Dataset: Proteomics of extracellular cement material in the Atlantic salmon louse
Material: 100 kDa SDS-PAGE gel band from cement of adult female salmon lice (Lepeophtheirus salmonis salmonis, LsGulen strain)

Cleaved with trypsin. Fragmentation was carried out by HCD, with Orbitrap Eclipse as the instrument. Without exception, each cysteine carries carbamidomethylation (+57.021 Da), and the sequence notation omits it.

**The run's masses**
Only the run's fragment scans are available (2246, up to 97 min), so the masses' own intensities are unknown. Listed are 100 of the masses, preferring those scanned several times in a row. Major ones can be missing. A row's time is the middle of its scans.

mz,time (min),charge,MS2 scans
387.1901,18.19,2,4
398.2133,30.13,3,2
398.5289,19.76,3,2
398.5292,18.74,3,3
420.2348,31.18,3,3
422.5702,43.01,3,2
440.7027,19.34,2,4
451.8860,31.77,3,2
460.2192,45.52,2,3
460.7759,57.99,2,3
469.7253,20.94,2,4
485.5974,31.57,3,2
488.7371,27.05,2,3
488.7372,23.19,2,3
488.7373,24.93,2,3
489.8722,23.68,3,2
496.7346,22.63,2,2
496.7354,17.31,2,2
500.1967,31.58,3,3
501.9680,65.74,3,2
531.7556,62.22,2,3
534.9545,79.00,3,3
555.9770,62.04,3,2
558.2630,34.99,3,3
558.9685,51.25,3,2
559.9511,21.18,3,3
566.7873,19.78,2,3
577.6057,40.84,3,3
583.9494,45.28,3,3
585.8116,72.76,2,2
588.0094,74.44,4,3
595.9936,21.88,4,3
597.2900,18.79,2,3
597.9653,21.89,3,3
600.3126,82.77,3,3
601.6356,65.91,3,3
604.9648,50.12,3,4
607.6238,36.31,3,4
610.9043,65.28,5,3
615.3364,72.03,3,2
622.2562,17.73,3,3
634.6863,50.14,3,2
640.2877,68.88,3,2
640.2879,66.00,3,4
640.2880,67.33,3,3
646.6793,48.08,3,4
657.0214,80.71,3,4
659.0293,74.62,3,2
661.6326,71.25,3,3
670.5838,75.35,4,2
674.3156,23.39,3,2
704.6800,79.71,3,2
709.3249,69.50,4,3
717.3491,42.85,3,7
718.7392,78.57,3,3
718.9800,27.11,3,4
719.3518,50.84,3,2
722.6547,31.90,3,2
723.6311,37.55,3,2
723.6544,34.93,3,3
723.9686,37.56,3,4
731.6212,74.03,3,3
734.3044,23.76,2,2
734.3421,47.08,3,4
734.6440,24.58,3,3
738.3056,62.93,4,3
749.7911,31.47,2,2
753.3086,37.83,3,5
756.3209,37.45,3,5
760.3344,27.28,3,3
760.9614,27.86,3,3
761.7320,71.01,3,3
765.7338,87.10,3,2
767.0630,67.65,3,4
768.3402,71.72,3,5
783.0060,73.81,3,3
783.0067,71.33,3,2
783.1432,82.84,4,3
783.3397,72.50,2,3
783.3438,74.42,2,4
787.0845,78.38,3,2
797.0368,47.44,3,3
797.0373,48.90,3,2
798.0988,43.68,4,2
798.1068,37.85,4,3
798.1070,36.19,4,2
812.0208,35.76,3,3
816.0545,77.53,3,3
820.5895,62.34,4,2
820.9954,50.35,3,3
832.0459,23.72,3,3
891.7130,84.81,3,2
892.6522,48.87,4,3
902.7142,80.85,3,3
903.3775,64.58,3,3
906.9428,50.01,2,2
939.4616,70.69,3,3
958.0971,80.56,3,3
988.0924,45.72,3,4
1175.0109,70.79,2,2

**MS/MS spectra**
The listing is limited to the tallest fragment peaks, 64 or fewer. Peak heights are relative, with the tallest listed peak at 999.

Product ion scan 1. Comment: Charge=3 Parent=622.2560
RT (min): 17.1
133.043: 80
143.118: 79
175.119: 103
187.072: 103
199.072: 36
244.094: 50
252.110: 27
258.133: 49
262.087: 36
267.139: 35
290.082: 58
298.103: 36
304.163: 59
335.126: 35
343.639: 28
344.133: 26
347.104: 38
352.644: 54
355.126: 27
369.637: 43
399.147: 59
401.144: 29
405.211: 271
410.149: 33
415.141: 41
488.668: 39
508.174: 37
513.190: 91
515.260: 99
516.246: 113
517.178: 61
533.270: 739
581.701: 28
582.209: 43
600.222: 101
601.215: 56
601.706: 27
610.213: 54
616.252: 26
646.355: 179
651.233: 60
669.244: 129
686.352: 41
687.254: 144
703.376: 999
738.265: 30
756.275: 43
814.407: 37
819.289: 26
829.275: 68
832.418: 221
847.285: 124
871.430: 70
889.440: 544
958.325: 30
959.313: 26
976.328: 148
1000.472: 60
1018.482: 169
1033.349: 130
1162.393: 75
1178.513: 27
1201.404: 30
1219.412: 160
Matches:
1. TCHNSSCEGEGIQTER	99%
Fragment ions:
y6	703.38
y4	533.27
y8	889.44
y3	405.21
y7	832.42
y5	646.36
y9	1018.48
b11	1219.41
b8	976.33
b6	687.25
b9	1033.35
b6-H2O	669.24
b7	847.29
y4-NH3	516.25
int EG	187.07
y1	175.12
b5	600.22
y4-H2O	515.26
b4	513.19
Imm-C(cam)	133.04
b10	1162.39
y8-H2O	871.43
b7-H2O	829.28
b9^2	517.18
y9-H2O	1000.47
b3	399.15
y2	304.16
int CE	290.08
b11^2	610.21
int GEG	244.09
y4-H2O^2	258.13
b5-H2O	582.21
b7-H2O^2	415.14
y6-NH3	686.35
b8^2	488.67
int CEG	347.10
y7-H2O	814.41
b9-H2O^2	508.17
b2	262.09
y4^2	267.14
b6-H2O^2	335.13
b11-H2O	1201.40
b8-H2O	958.33
b10^2	581.70
int HN	252.11
y10	1178.51
b6^2	344.13
a7	819.29
p-H2O^3	616.25

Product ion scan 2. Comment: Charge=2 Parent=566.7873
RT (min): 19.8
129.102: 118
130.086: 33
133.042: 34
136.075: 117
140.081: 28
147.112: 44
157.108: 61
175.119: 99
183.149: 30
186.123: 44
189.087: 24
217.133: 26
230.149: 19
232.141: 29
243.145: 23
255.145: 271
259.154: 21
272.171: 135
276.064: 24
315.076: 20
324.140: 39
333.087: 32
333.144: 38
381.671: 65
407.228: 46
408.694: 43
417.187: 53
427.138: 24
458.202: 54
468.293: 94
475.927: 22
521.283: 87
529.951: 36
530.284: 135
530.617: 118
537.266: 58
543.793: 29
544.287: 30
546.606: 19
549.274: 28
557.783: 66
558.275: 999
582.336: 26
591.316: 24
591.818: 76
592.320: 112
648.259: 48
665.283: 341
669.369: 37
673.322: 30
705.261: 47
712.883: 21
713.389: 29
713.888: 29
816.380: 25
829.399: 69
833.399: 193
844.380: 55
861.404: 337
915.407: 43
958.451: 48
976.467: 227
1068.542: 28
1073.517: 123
Matches:
1. RFCSNPVPR	99%
Fragment ions:
p-NH3^2	558.28
b5	665.28
b7	861.40
y2-NH3	255.15
y8	976.47
y2	272.17
y1	175.12
y4	468.29
y7	829.40
p-H2O^2	557.78
b6^2	381.67
y1-H2O	157.11
b7-NH3	844.38
b5-NH3	648.26
b8	958.45
b5-H2O^2	324.14
b5^2	333.14
y6	669.37
Imm-C(cam)	133.04
y5	582.34

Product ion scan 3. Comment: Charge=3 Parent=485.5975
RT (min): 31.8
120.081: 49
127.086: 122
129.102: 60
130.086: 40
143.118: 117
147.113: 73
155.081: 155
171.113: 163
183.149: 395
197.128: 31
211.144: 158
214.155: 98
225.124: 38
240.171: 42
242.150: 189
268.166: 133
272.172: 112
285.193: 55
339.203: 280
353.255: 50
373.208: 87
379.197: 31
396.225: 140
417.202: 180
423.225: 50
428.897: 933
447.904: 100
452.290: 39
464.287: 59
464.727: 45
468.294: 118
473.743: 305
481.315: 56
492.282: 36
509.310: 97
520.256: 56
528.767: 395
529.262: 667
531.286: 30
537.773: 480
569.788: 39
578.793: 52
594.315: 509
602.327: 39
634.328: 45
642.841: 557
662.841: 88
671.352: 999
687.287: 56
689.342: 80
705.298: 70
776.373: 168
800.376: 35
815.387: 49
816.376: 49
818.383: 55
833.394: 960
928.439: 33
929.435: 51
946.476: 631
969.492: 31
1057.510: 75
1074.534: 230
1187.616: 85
Matches:
1. LGPLQIGSCRPEK	99%
Fragment ions:
y12^2	671.35
y7	833.39
y11^3	428.90
y9-NH3^2	529.26
y8	946.48
y11^2	642.84
y10^2	594.32
y9^2	537.77
int PL-CO	183.15
y9-H2O^2	528.77
y8^2	473.74
int PLQ	339.20
y9	1074.53
int LQ	242.15
y7^2	417.20
y6	776.37
b2	171.11
int PL	211.14
int GP	155.08
int GPLQ	396.23
b3	268.17
int GP-CO	127.09
a2	143.12
y12^3	447.90
int LQ-CO	214.16
b5	509.31
y12-NH3^2	662.84
y3	373.21
y10	1187.62
y5	689.34
y9-NH3	1057.51
y1	147.11
y1-H2O	129.10
a5	481.32
y7-H2O	815.39
y7-NH3	816.38
y11-NH3^2	634.33
a3	240.17
y1-NH3	130.09
int PLQI	452.29
b5-NH3	492.28

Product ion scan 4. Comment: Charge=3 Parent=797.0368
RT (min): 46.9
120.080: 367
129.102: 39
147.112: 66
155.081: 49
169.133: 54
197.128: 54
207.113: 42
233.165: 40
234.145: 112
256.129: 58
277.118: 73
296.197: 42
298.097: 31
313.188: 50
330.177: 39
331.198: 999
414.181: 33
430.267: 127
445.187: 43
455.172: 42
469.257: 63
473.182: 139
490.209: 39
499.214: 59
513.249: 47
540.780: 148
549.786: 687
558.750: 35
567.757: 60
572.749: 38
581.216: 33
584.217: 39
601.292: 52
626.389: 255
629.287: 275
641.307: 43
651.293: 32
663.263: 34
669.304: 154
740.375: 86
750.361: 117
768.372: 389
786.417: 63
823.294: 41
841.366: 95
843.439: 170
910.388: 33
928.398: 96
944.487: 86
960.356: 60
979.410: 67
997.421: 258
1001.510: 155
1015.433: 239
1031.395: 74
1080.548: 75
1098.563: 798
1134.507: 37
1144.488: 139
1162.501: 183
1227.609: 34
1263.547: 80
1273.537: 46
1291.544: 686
Matches:
1. FLAHCPDSSFEPGTGCPVVPSK	99%
Fragment ions:
y3	331.20
y11	1098.56
y11^2	549.79
b11	1291.54
Imm-F	120.08
b5	629.29
b9-H2O	997.42
y6	626.39
b9	1015.43
b10	1162.50
y8	843.44
y10	1001.51
y11-H2O^2	540.78
int PGTGC	473.18
b10-H2O	1144.49
y4	430.27
y2	234.15
b8	928.40
b7	841.37
y9	944.49
a11	1263.55
y11-H2O	1080.55
int FE	277.12
y1	147.11
b4	469.26
y7	786.42
b9-H2O^2	499.21
int PGT	256.13
int PV	197.13
int PV-CO	169.13
a5	601.29
y3-H2O	313.19
int PG	155.08
b11-H2O	1273.54
int PVV	296.20
a2	233.17
y1-H2O	129.10
b10-H2O^2	572.75
a10	1134.51
int PDSSFE	663.26
y12	1227.61
int GCPV	414.18
b8-H2O	910.39
int HC	298.10

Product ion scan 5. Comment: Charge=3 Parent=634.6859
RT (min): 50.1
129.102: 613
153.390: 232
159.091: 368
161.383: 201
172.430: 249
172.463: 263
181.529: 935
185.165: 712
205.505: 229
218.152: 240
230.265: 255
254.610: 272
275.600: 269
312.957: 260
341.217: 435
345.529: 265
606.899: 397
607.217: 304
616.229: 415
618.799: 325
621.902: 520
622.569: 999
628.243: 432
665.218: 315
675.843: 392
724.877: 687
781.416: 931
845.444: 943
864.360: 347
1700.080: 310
Matches:
1. VIQIVINRDDVQGYAAK	90%
Fragment ions:
y15^2	845.44
y14^2	781.42
a2	185.17
y13^2	724.88
y1-H2O	129.10
b3	341.22
y11^2	618.80
y2	218.15

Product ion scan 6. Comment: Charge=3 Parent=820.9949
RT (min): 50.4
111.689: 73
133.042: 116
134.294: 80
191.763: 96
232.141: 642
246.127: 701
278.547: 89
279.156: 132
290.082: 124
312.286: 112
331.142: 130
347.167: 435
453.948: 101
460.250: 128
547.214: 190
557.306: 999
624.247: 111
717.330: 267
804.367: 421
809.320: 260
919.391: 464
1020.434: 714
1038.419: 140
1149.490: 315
Matches:
1. CLGSEFDTQNCETDSCPIDGR	99%
Fragment ions:
y5	557.31
y9	1020.43
a2	246.13
y2	232.14
y8	919.39
y3	347.17
y7	804.37
y10	1149.49
y6	717.33
b7	809.32
b5	547.21
b9	1038.42
y5^2	279.16
b3	331.14
y4	460.25
int CE	290.08
a1	133.04

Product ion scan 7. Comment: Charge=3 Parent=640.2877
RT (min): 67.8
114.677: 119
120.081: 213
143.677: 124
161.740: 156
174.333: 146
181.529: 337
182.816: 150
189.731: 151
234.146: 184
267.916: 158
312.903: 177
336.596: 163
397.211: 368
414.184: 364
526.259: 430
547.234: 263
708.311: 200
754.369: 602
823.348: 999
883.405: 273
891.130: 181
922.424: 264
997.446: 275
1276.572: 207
Matches:
1. FEHFFDVNEDLEYSK	99%
Fragment ions:
b6	823.35
y6	754.37
y4	526.26
y3	397.21
b3	414.18
y8	997.45
y7	883.41
b7	922.42
int HFFD	547.23
Imm-F	120.08
b5	708.31
y2	234.15

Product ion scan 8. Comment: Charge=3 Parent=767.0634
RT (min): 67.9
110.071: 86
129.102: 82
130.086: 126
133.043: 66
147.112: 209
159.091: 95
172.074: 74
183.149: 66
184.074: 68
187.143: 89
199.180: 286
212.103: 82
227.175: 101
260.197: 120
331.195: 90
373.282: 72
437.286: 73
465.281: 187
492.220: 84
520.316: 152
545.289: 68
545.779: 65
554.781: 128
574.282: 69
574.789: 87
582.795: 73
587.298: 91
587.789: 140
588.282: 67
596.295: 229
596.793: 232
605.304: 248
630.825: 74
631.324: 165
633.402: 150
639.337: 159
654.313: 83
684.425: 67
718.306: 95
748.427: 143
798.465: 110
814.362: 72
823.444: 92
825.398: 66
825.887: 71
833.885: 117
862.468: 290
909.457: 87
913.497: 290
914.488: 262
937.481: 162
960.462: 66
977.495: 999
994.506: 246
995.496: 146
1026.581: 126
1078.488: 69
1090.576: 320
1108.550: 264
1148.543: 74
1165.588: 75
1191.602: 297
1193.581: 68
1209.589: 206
Matches:
1. IITHPNFNGNTLDNDIM[Oxidation]LIK	99%
Fragment ions:
y8	977.50
y9	1090.58
b11-H2O	1191.60
y7	862.47
y8-CH4SO	913.50
a2	199.18
b10	1108.55
b11^2	605.30
b9	994.51
b11-NH3^2	596.79
b11-H2O^2	596.30
y1	147.11
b11	1209.59
b4	465.28
b8	937.48
y4	520.32
y5	633.40
y6	748.43
b10^2	554.78
y1-NH3	130.09
y9-CH4SO	1026.58
y2	260.20
b15^2	833.89
y7-CH4SO	798.47
b2	227.18
b7	823.44
y3^2	187.14
Imm-H	110.07
y1-H2O	129.10
int PN	212.10
a4	437.29
y3	373.28
y6-CH4SO	684.43
y8-NH3	960.46
b10-H2O^2	545.78

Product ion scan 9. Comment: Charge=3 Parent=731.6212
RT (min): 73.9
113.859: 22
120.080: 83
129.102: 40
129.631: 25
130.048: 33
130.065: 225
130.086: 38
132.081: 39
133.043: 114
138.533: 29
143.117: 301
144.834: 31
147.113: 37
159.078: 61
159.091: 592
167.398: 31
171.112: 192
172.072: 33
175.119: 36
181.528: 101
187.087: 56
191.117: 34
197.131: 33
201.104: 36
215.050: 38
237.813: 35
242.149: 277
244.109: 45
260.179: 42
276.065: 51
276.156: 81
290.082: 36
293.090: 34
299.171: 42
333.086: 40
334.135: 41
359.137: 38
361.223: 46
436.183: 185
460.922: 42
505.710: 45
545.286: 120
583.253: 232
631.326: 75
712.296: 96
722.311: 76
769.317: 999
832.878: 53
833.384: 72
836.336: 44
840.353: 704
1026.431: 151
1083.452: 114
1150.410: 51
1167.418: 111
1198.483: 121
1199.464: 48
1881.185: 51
Matches:
1. GIAFGCDCNDGWAGEFCEK	99%
Fragment ions:
y6	769.32
y7	840.35
Imm-W	159.09
a2	143.12
b3	242.15
y4	583.25
b2	171.11
y3	436.18
y8	1026.43
y10	1198.48
Imm-C(cam)	133.04
y9	1083.45
b11	1167.42
y5	712.30
Imm-F	120.08
y2	276.16
int CD	276.07
int GW	244.11
y1-H2O	129.10
int GCD	333.09
y1-NH3	130.09
int DGW	359.14
y1	147.11
int CE	290.08

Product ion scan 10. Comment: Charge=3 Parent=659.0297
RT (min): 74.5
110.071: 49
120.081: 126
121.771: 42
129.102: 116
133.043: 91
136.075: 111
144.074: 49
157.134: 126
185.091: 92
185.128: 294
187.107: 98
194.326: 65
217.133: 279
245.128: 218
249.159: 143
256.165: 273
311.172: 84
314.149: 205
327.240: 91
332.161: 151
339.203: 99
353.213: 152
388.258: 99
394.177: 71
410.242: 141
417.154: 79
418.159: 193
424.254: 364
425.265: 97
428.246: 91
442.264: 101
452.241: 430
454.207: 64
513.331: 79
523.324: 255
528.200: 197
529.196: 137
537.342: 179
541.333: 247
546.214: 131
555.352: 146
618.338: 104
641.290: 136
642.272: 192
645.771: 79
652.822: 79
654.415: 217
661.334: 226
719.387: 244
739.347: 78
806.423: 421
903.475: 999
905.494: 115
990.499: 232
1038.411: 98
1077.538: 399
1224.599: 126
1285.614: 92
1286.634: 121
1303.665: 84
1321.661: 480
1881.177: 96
Matches:
1. IAAVSVLPFSSPSTTELQK	99%
Fragment ions:
y8	903.48
y12	1321.66
y8^2	452.24
y7	806.42
y10	1077.54
b5-H2O	424.25
b2	185.13
int PF-CO	217.13
b3	256.17
b6-H2O	523.32
b6	541.33
y6	719.39
y9	990.50
y12^2	661.33
int PF	245.13
b7	654.42
int PFS-H2O	314.15
int PFS	332.16
Imm-F	120.08
y11	1224.60
a2	157.13
y1-H2O	129.10
y5	618.34
b5	442.26
y3	388.26
int VS	187.11
int SP	185.09
y12-NH3^2	652.82

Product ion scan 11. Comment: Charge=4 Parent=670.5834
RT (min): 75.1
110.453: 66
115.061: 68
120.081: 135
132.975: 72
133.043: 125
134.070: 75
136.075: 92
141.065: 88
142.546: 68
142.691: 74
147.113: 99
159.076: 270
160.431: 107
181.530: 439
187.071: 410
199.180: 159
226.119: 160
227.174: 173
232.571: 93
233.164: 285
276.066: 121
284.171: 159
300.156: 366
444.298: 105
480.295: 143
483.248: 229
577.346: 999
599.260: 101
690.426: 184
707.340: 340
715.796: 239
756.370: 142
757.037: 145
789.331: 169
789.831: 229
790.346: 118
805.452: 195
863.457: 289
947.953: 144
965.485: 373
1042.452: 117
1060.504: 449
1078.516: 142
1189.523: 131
Matches:
1. DAIIFPQWKEEEDICDLPPVHK	99%
Fragment ions:
y5	577.35
y17^2	1060.50
b2	187.07
y8	965.49
b3	300.16
y17^3	707.34
a2	159.08
y8^2	483.25
y7	805.45
y6	690.43
int II	227.17
int PQ	226.12
y2	284.17
int II-CO	199.18
y15^2	947.95
y4	480.30
y18^3	756.37
Imm-F	120.08
Imm-C(cam)	133.04
int CD	276.07
y1	147.11

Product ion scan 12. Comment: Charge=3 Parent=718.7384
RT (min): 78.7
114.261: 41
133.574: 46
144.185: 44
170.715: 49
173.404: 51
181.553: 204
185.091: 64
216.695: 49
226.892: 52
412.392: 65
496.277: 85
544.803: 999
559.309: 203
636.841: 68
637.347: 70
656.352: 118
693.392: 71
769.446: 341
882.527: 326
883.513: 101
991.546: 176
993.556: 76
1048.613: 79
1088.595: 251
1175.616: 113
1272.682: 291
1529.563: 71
Matches:
1. TTKLDPILPSPPFESASLLK	90%
Fragment ions:
y10^2	544.80
b7	769.45
b8	882.53
y12	1272.68
y10	1088.60
b5	559.31
y9	991.55
b6	656.35
y11	1175.62
y9^2	496.28
b10-H2O	1048.61
y13^2	693.39
y12^2 isotope	637.35
y12^2	636.84
b2-H2O	185.09

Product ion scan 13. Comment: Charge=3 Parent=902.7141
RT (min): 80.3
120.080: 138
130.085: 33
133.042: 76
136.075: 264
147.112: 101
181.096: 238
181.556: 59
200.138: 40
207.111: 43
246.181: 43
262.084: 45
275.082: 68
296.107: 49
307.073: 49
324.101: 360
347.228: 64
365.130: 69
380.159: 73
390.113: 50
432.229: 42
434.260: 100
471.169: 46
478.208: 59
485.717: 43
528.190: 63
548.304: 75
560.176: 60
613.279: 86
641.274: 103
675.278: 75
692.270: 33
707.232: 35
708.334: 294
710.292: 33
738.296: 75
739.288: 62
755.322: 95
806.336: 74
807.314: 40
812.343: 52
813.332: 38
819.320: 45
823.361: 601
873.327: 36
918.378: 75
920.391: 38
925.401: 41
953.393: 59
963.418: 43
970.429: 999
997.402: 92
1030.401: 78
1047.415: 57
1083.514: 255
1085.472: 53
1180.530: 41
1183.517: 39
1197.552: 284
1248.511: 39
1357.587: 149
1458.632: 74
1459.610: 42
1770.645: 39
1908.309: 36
Matches:
1. YCFGLNYESNTCNLFDCNSTVK	99%
Fragment ions:
y8	970.43
y7	823.36
b2	324.10
y6	708.33
y10	1197.55
Imm-Y	136.08
y9	1083.51
y11	1357.59
Imm-F	120.08
b5	641.27
y1	147.11
y4	434.26
b6	755.32
a5	613.28
b8-NH3	1030.40
Imm-C(cam)	133.04
y5	548.30
b7	918.38
b6-NH3	738.30
y7-NH3	806.34
y12	1458.63
int CFG	365.13
int CN	275.08
y3	347.23
b4	528.19
int CFGL	478.21
b8	1047.42
a2	296.11
b3	471.17
int TC	262.08
y2	246.18
y8^2	485.72
y10-NH3	1180.53
y1-NH3	130.09

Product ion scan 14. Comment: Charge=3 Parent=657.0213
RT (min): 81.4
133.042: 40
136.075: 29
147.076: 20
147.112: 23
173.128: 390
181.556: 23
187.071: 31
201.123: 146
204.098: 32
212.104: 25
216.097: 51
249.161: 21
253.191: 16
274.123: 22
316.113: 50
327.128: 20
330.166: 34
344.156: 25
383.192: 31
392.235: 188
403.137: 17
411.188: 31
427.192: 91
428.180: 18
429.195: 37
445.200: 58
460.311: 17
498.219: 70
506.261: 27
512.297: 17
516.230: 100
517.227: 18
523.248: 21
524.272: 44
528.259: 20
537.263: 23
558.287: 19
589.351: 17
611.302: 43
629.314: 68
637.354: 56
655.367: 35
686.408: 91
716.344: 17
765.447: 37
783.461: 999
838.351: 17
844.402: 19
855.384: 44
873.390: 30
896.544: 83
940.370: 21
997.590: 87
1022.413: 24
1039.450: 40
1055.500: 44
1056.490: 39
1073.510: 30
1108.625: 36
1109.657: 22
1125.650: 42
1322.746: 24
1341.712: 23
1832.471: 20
Matches:
1. SIEDAISQQTLPPESLLK	99%
Fragment ions:
y7	783.46
a2	173.13
y7^2	392.24
b2	201.12
b5	516.23
y6	686.41
y9	997.59
y8	896.54
b5-H2O	498.22
b6	629.31
int SQQT	445.20
int PPESLL	637.35
int SQ	216.10
int EDA	316.11
int PPESL	524.27
b10-H2O	1055.50
b6-H2O	611.30
y10	1125.65
b10-NH3	1056.49
y7-H2O	765.45
int IEDA	429.20
y10-NH3	1108.63
b3	330.17
int PPES	411.19
int DA	187.07
b10	1073.51
int SQQ	344.16
y1	147.11
b8	844.40
y4	460.31
b7	716.34
y5	589.35

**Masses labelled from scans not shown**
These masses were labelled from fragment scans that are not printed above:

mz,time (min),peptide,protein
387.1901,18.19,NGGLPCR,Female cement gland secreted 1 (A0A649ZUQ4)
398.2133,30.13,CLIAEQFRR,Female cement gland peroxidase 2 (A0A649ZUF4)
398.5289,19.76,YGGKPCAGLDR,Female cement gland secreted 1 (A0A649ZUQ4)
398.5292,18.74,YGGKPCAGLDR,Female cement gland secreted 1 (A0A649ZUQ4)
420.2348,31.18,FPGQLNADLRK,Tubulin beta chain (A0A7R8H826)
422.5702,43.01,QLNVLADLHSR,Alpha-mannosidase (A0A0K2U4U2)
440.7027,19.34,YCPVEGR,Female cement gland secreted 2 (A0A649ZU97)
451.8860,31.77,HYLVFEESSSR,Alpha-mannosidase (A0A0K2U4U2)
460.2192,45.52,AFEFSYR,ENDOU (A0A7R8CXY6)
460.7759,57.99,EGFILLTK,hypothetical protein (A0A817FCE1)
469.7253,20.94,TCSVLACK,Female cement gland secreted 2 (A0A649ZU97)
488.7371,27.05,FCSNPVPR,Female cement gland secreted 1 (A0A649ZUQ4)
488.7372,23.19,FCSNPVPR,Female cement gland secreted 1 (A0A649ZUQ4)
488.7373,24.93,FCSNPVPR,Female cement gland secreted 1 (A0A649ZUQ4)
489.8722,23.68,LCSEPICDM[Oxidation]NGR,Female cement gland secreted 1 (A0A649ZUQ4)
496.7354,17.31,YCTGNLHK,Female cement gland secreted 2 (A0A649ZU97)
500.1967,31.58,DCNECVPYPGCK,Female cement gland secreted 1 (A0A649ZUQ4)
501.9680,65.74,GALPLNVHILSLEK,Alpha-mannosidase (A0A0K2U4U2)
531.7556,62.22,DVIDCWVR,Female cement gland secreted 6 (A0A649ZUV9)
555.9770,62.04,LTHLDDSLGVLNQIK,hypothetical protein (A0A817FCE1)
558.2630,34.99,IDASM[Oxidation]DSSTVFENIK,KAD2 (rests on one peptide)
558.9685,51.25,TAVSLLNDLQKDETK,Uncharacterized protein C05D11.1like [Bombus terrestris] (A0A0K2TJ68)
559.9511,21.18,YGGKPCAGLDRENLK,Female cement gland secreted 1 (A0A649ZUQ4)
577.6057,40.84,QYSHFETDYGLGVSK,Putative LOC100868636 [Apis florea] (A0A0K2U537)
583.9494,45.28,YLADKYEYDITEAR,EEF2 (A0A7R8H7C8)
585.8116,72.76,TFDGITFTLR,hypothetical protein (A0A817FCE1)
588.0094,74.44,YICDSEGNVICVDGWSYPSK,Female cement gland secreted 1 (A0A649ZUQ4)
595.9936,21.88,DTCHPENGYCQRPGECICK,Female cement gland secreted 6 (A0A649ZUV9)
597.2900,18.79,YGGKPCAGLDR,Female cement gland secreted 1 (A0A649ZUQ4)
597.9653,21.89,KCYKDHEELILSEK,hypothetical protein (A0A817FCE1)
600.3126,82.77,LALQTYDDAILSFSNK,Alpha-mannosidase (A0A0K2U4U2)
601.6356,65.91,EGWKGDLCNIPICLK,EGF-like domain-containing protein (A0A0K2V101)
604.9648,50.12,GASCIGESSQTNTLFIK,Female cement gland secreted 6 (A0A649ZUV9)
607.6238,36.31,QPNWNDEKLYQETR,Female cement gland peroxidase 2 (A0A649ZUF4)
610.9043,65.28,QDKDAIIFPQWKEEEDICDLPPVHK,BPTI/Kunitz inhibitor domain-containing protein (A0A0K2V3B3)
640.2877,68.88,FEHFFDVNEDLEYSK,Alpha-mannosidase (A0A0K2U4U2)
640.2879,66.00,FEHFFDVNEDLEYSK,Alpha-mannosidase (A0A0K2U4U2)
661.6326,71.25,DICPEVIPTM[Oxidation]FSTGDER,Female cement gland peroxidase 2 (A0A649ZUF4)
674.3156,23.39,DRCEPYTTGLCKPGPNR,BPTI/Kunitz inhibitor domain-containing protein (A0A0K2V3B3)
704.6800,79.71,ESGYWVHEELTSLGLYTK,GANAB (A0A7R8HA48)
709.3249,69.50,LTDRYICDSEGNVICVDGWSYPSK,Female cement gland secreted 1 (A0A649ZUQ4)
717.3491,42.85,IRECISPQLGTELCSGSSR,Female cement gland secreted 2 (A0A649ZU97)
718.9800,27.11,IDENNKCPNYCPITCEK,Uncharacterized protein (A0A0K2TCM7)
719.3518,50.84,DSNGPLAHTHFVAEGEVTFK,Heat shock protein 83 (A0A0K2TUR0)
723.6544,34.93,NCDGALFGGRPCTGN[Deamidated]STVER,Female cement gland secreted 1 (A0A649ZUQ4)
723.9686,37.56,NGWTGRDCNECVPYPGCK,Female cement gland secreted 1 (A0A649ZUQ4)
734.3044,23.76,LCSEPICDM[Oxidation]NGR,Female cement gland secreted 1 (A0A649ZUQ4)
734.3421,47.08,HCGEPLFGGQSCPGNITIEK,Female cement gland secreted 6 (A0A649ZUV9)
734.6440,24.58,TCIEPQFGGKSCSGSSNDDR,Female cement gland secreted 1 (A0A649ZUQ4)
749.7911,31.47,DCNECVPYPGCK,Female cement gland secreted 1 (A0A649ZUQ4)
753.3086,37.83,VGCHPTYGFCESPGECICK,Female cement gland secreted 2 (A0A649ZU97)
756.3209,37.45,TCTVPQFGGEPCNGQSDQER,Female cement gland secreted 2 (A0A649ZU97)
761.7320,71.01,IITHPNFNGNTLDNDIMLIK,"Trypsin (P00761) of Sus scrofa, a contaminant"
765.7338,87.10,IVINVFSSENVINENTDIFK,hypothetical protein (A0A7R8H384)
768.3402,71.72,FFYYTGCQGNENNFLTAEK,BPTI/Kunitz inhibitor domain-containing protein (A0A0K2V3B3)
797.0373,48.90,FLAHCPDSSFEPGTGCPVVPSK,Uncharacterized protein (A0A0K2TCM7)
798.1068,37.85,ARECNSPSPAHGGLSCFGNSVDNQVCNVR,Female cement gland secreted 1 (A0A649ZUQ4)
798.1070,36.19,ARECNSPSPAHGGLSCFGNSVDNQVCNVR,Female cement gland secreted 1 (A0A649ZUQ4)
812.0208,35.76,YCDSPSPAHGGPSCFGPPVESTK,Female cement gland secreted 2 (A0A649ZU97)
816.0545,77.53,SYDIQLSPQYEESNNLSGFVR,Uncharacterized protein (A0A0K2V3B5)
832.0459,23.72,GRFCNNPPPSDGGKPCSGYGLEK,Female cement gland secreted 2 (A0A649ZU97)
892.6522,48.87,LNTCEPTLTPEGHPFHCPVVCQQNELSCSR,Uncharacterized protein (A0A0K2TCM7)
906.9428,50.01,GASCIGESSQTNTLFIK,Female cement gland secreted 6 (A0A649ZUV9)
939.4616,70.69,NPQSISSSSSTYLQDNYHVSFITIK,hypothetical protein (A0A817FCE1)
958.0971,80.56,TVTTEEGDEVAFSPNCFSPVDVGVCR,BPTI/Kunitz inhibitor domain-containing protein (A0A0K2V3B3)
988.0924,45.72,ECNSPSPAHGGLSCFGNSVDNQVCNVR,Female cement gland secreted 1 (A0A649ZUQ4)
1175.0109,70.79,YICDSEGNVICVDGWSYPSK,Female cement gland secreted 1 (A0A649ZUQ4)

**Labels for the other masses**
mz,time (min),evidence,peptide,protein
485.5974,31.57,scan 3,LGPLQIGSCRPEK,Female cement gland peroxidase 2 (A0A649ZUF4)
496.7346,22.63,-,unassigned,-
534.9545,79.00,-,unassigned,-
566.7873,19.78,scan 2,RFCSNPVPR,Female cement gland secreted 1 (A0A649ZUQ4)
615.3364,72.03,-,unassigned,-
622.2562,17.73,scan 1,TCHNSSCEGEGIQTER,Female cement gland secreted 2 (A0A649ZU97)
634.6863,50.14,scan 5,VIQIVINRDDVQGYAAK,AP2A (A0A7R8H8X3)
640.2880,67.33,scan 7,FEHFFDVNEDLEYSK,Alpha-mannosidase (A0A0K2U4U2)
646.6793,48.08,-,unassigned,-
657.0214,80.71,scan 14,SIEDAISQQTLPPESLLK,Uncharacterized protein C05D11.1like [Bombus terrestris] (A0A0K2TJ68)
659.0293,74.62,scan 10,IAAVSVLPFSSPSTTELQK,Uncharacterized protein (A0A0K2UPJ9)
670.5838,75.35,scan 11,DAIIFPQWKEEEDICDLPPVHK,BPTI/Kunitz inhibitor domain-containing protein (A0A0K2V3B3)
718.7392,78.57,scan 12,TTKLDPILPSPPFESASLLK,SVH1 (A0A7R8CX41)
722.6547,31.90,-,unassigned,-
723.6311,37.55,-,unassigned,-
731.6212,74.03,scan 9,GIAFGCDCNDGWAGEFCEK,Female cement gland secreted 4 (A0A649ZTZ6)
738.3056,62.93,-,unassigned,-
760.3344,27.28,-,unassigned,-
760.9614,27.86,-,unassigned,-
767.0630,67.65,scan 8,IITHPNFNGNTLDNDIM[Oxidation]LIK,"Trypsin (P00761) of Sus scrofa, a contaminant"
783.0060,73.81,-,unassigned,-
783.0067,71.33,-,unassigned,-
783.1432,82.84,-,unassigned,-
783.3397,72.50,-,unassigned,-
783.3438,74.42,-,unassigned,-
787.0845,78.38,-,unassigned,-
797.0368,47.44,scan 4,FLAHCPDSSFEPGTGCPVVPSK,Uncharacterized protein (A0A0K2TCM7)
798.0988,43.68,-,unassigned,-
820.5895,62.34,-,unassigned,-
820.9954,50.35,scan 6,CLGSEFDTQNCETDSCPIDGR,Female cement gland secreted 6 (A0A649ZUV9)
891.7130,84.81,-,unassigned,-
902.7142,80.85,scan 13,YCFGLNYESNTCNLFDCNSTVK,Female cement gland secreted 3 (A0A649ZU48)
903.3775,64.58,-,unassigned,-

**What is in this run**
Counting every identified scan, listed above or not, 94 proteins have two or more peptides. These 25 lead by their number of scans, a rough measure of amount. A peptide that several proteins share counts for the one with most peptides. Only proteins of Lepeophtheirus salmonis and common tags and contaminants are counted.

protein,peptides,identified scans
"Female cement gland secreted 1 (LSAA_1793, A0A649ZUQ4)",51,565
"hypothetical protein (LSAA_262, A0A817FCE1)",70,92
Female cement gland secreted 2 (A0A649ZU97),26,90
Alpha-mannosidase (A0A0K2U4U2),37,75
BPTI/Kunitz inhibitor domain-containing protein (A0A0K2V3B3),38,54
Female cement gland peroxidase 2 (A0A649ZUF4),22,44
Uncharacterized protein (A0A0K2TCM7),15,38
Female cement gland secreted 6 (A0A649ZUV9),15,36
Vitellogenin 2 (A7TZD9),29,35
Putative LOC100868636 [Apis florea] (A0A0K2U537),26,33
Uncharacterized protein C05D11.1like [Bombus terrestris] (A0A0K2TJ68),17,25
"Heat shock protein 83 (Dvir\GJ10398, A0A0K2TUR0)",18,23
Staphylococcal nuclease domain-containing protein 1 (A0A0K2U0R1),16,23
"ENDOU (LSAA_9773, A0A7R8CXY6)",16,21
"Trypsin (P00761, Sus scrofa), a common contaminant",4,20
"hypothetical protein (LSAA_3770, A0A7R8CGE0)",13,19
"EEF2 (LSAA_9268, A0A7R8H7C8)",14,17
Female cement gland secreted 3 (A0A649ZU48),9,16
"TGFBI (LSAA_2424, A0A7R8H1Q1)",13,14
"SVH1 (LSAA_10003, A0A7R8CX41)",12,14
EGF-like domain-containing protein (A0A0K2V101),10,14
Female cement gland secreted 4 (A0A649ZTZ6),7,14
Uncharacterized protein (A0A0K2UPJ9),10,11
Major vault protein (A0A0K2U6N2),10,11
"Tubulin alpha chain (LSAA_721, A0A7R8CHT3)",10,11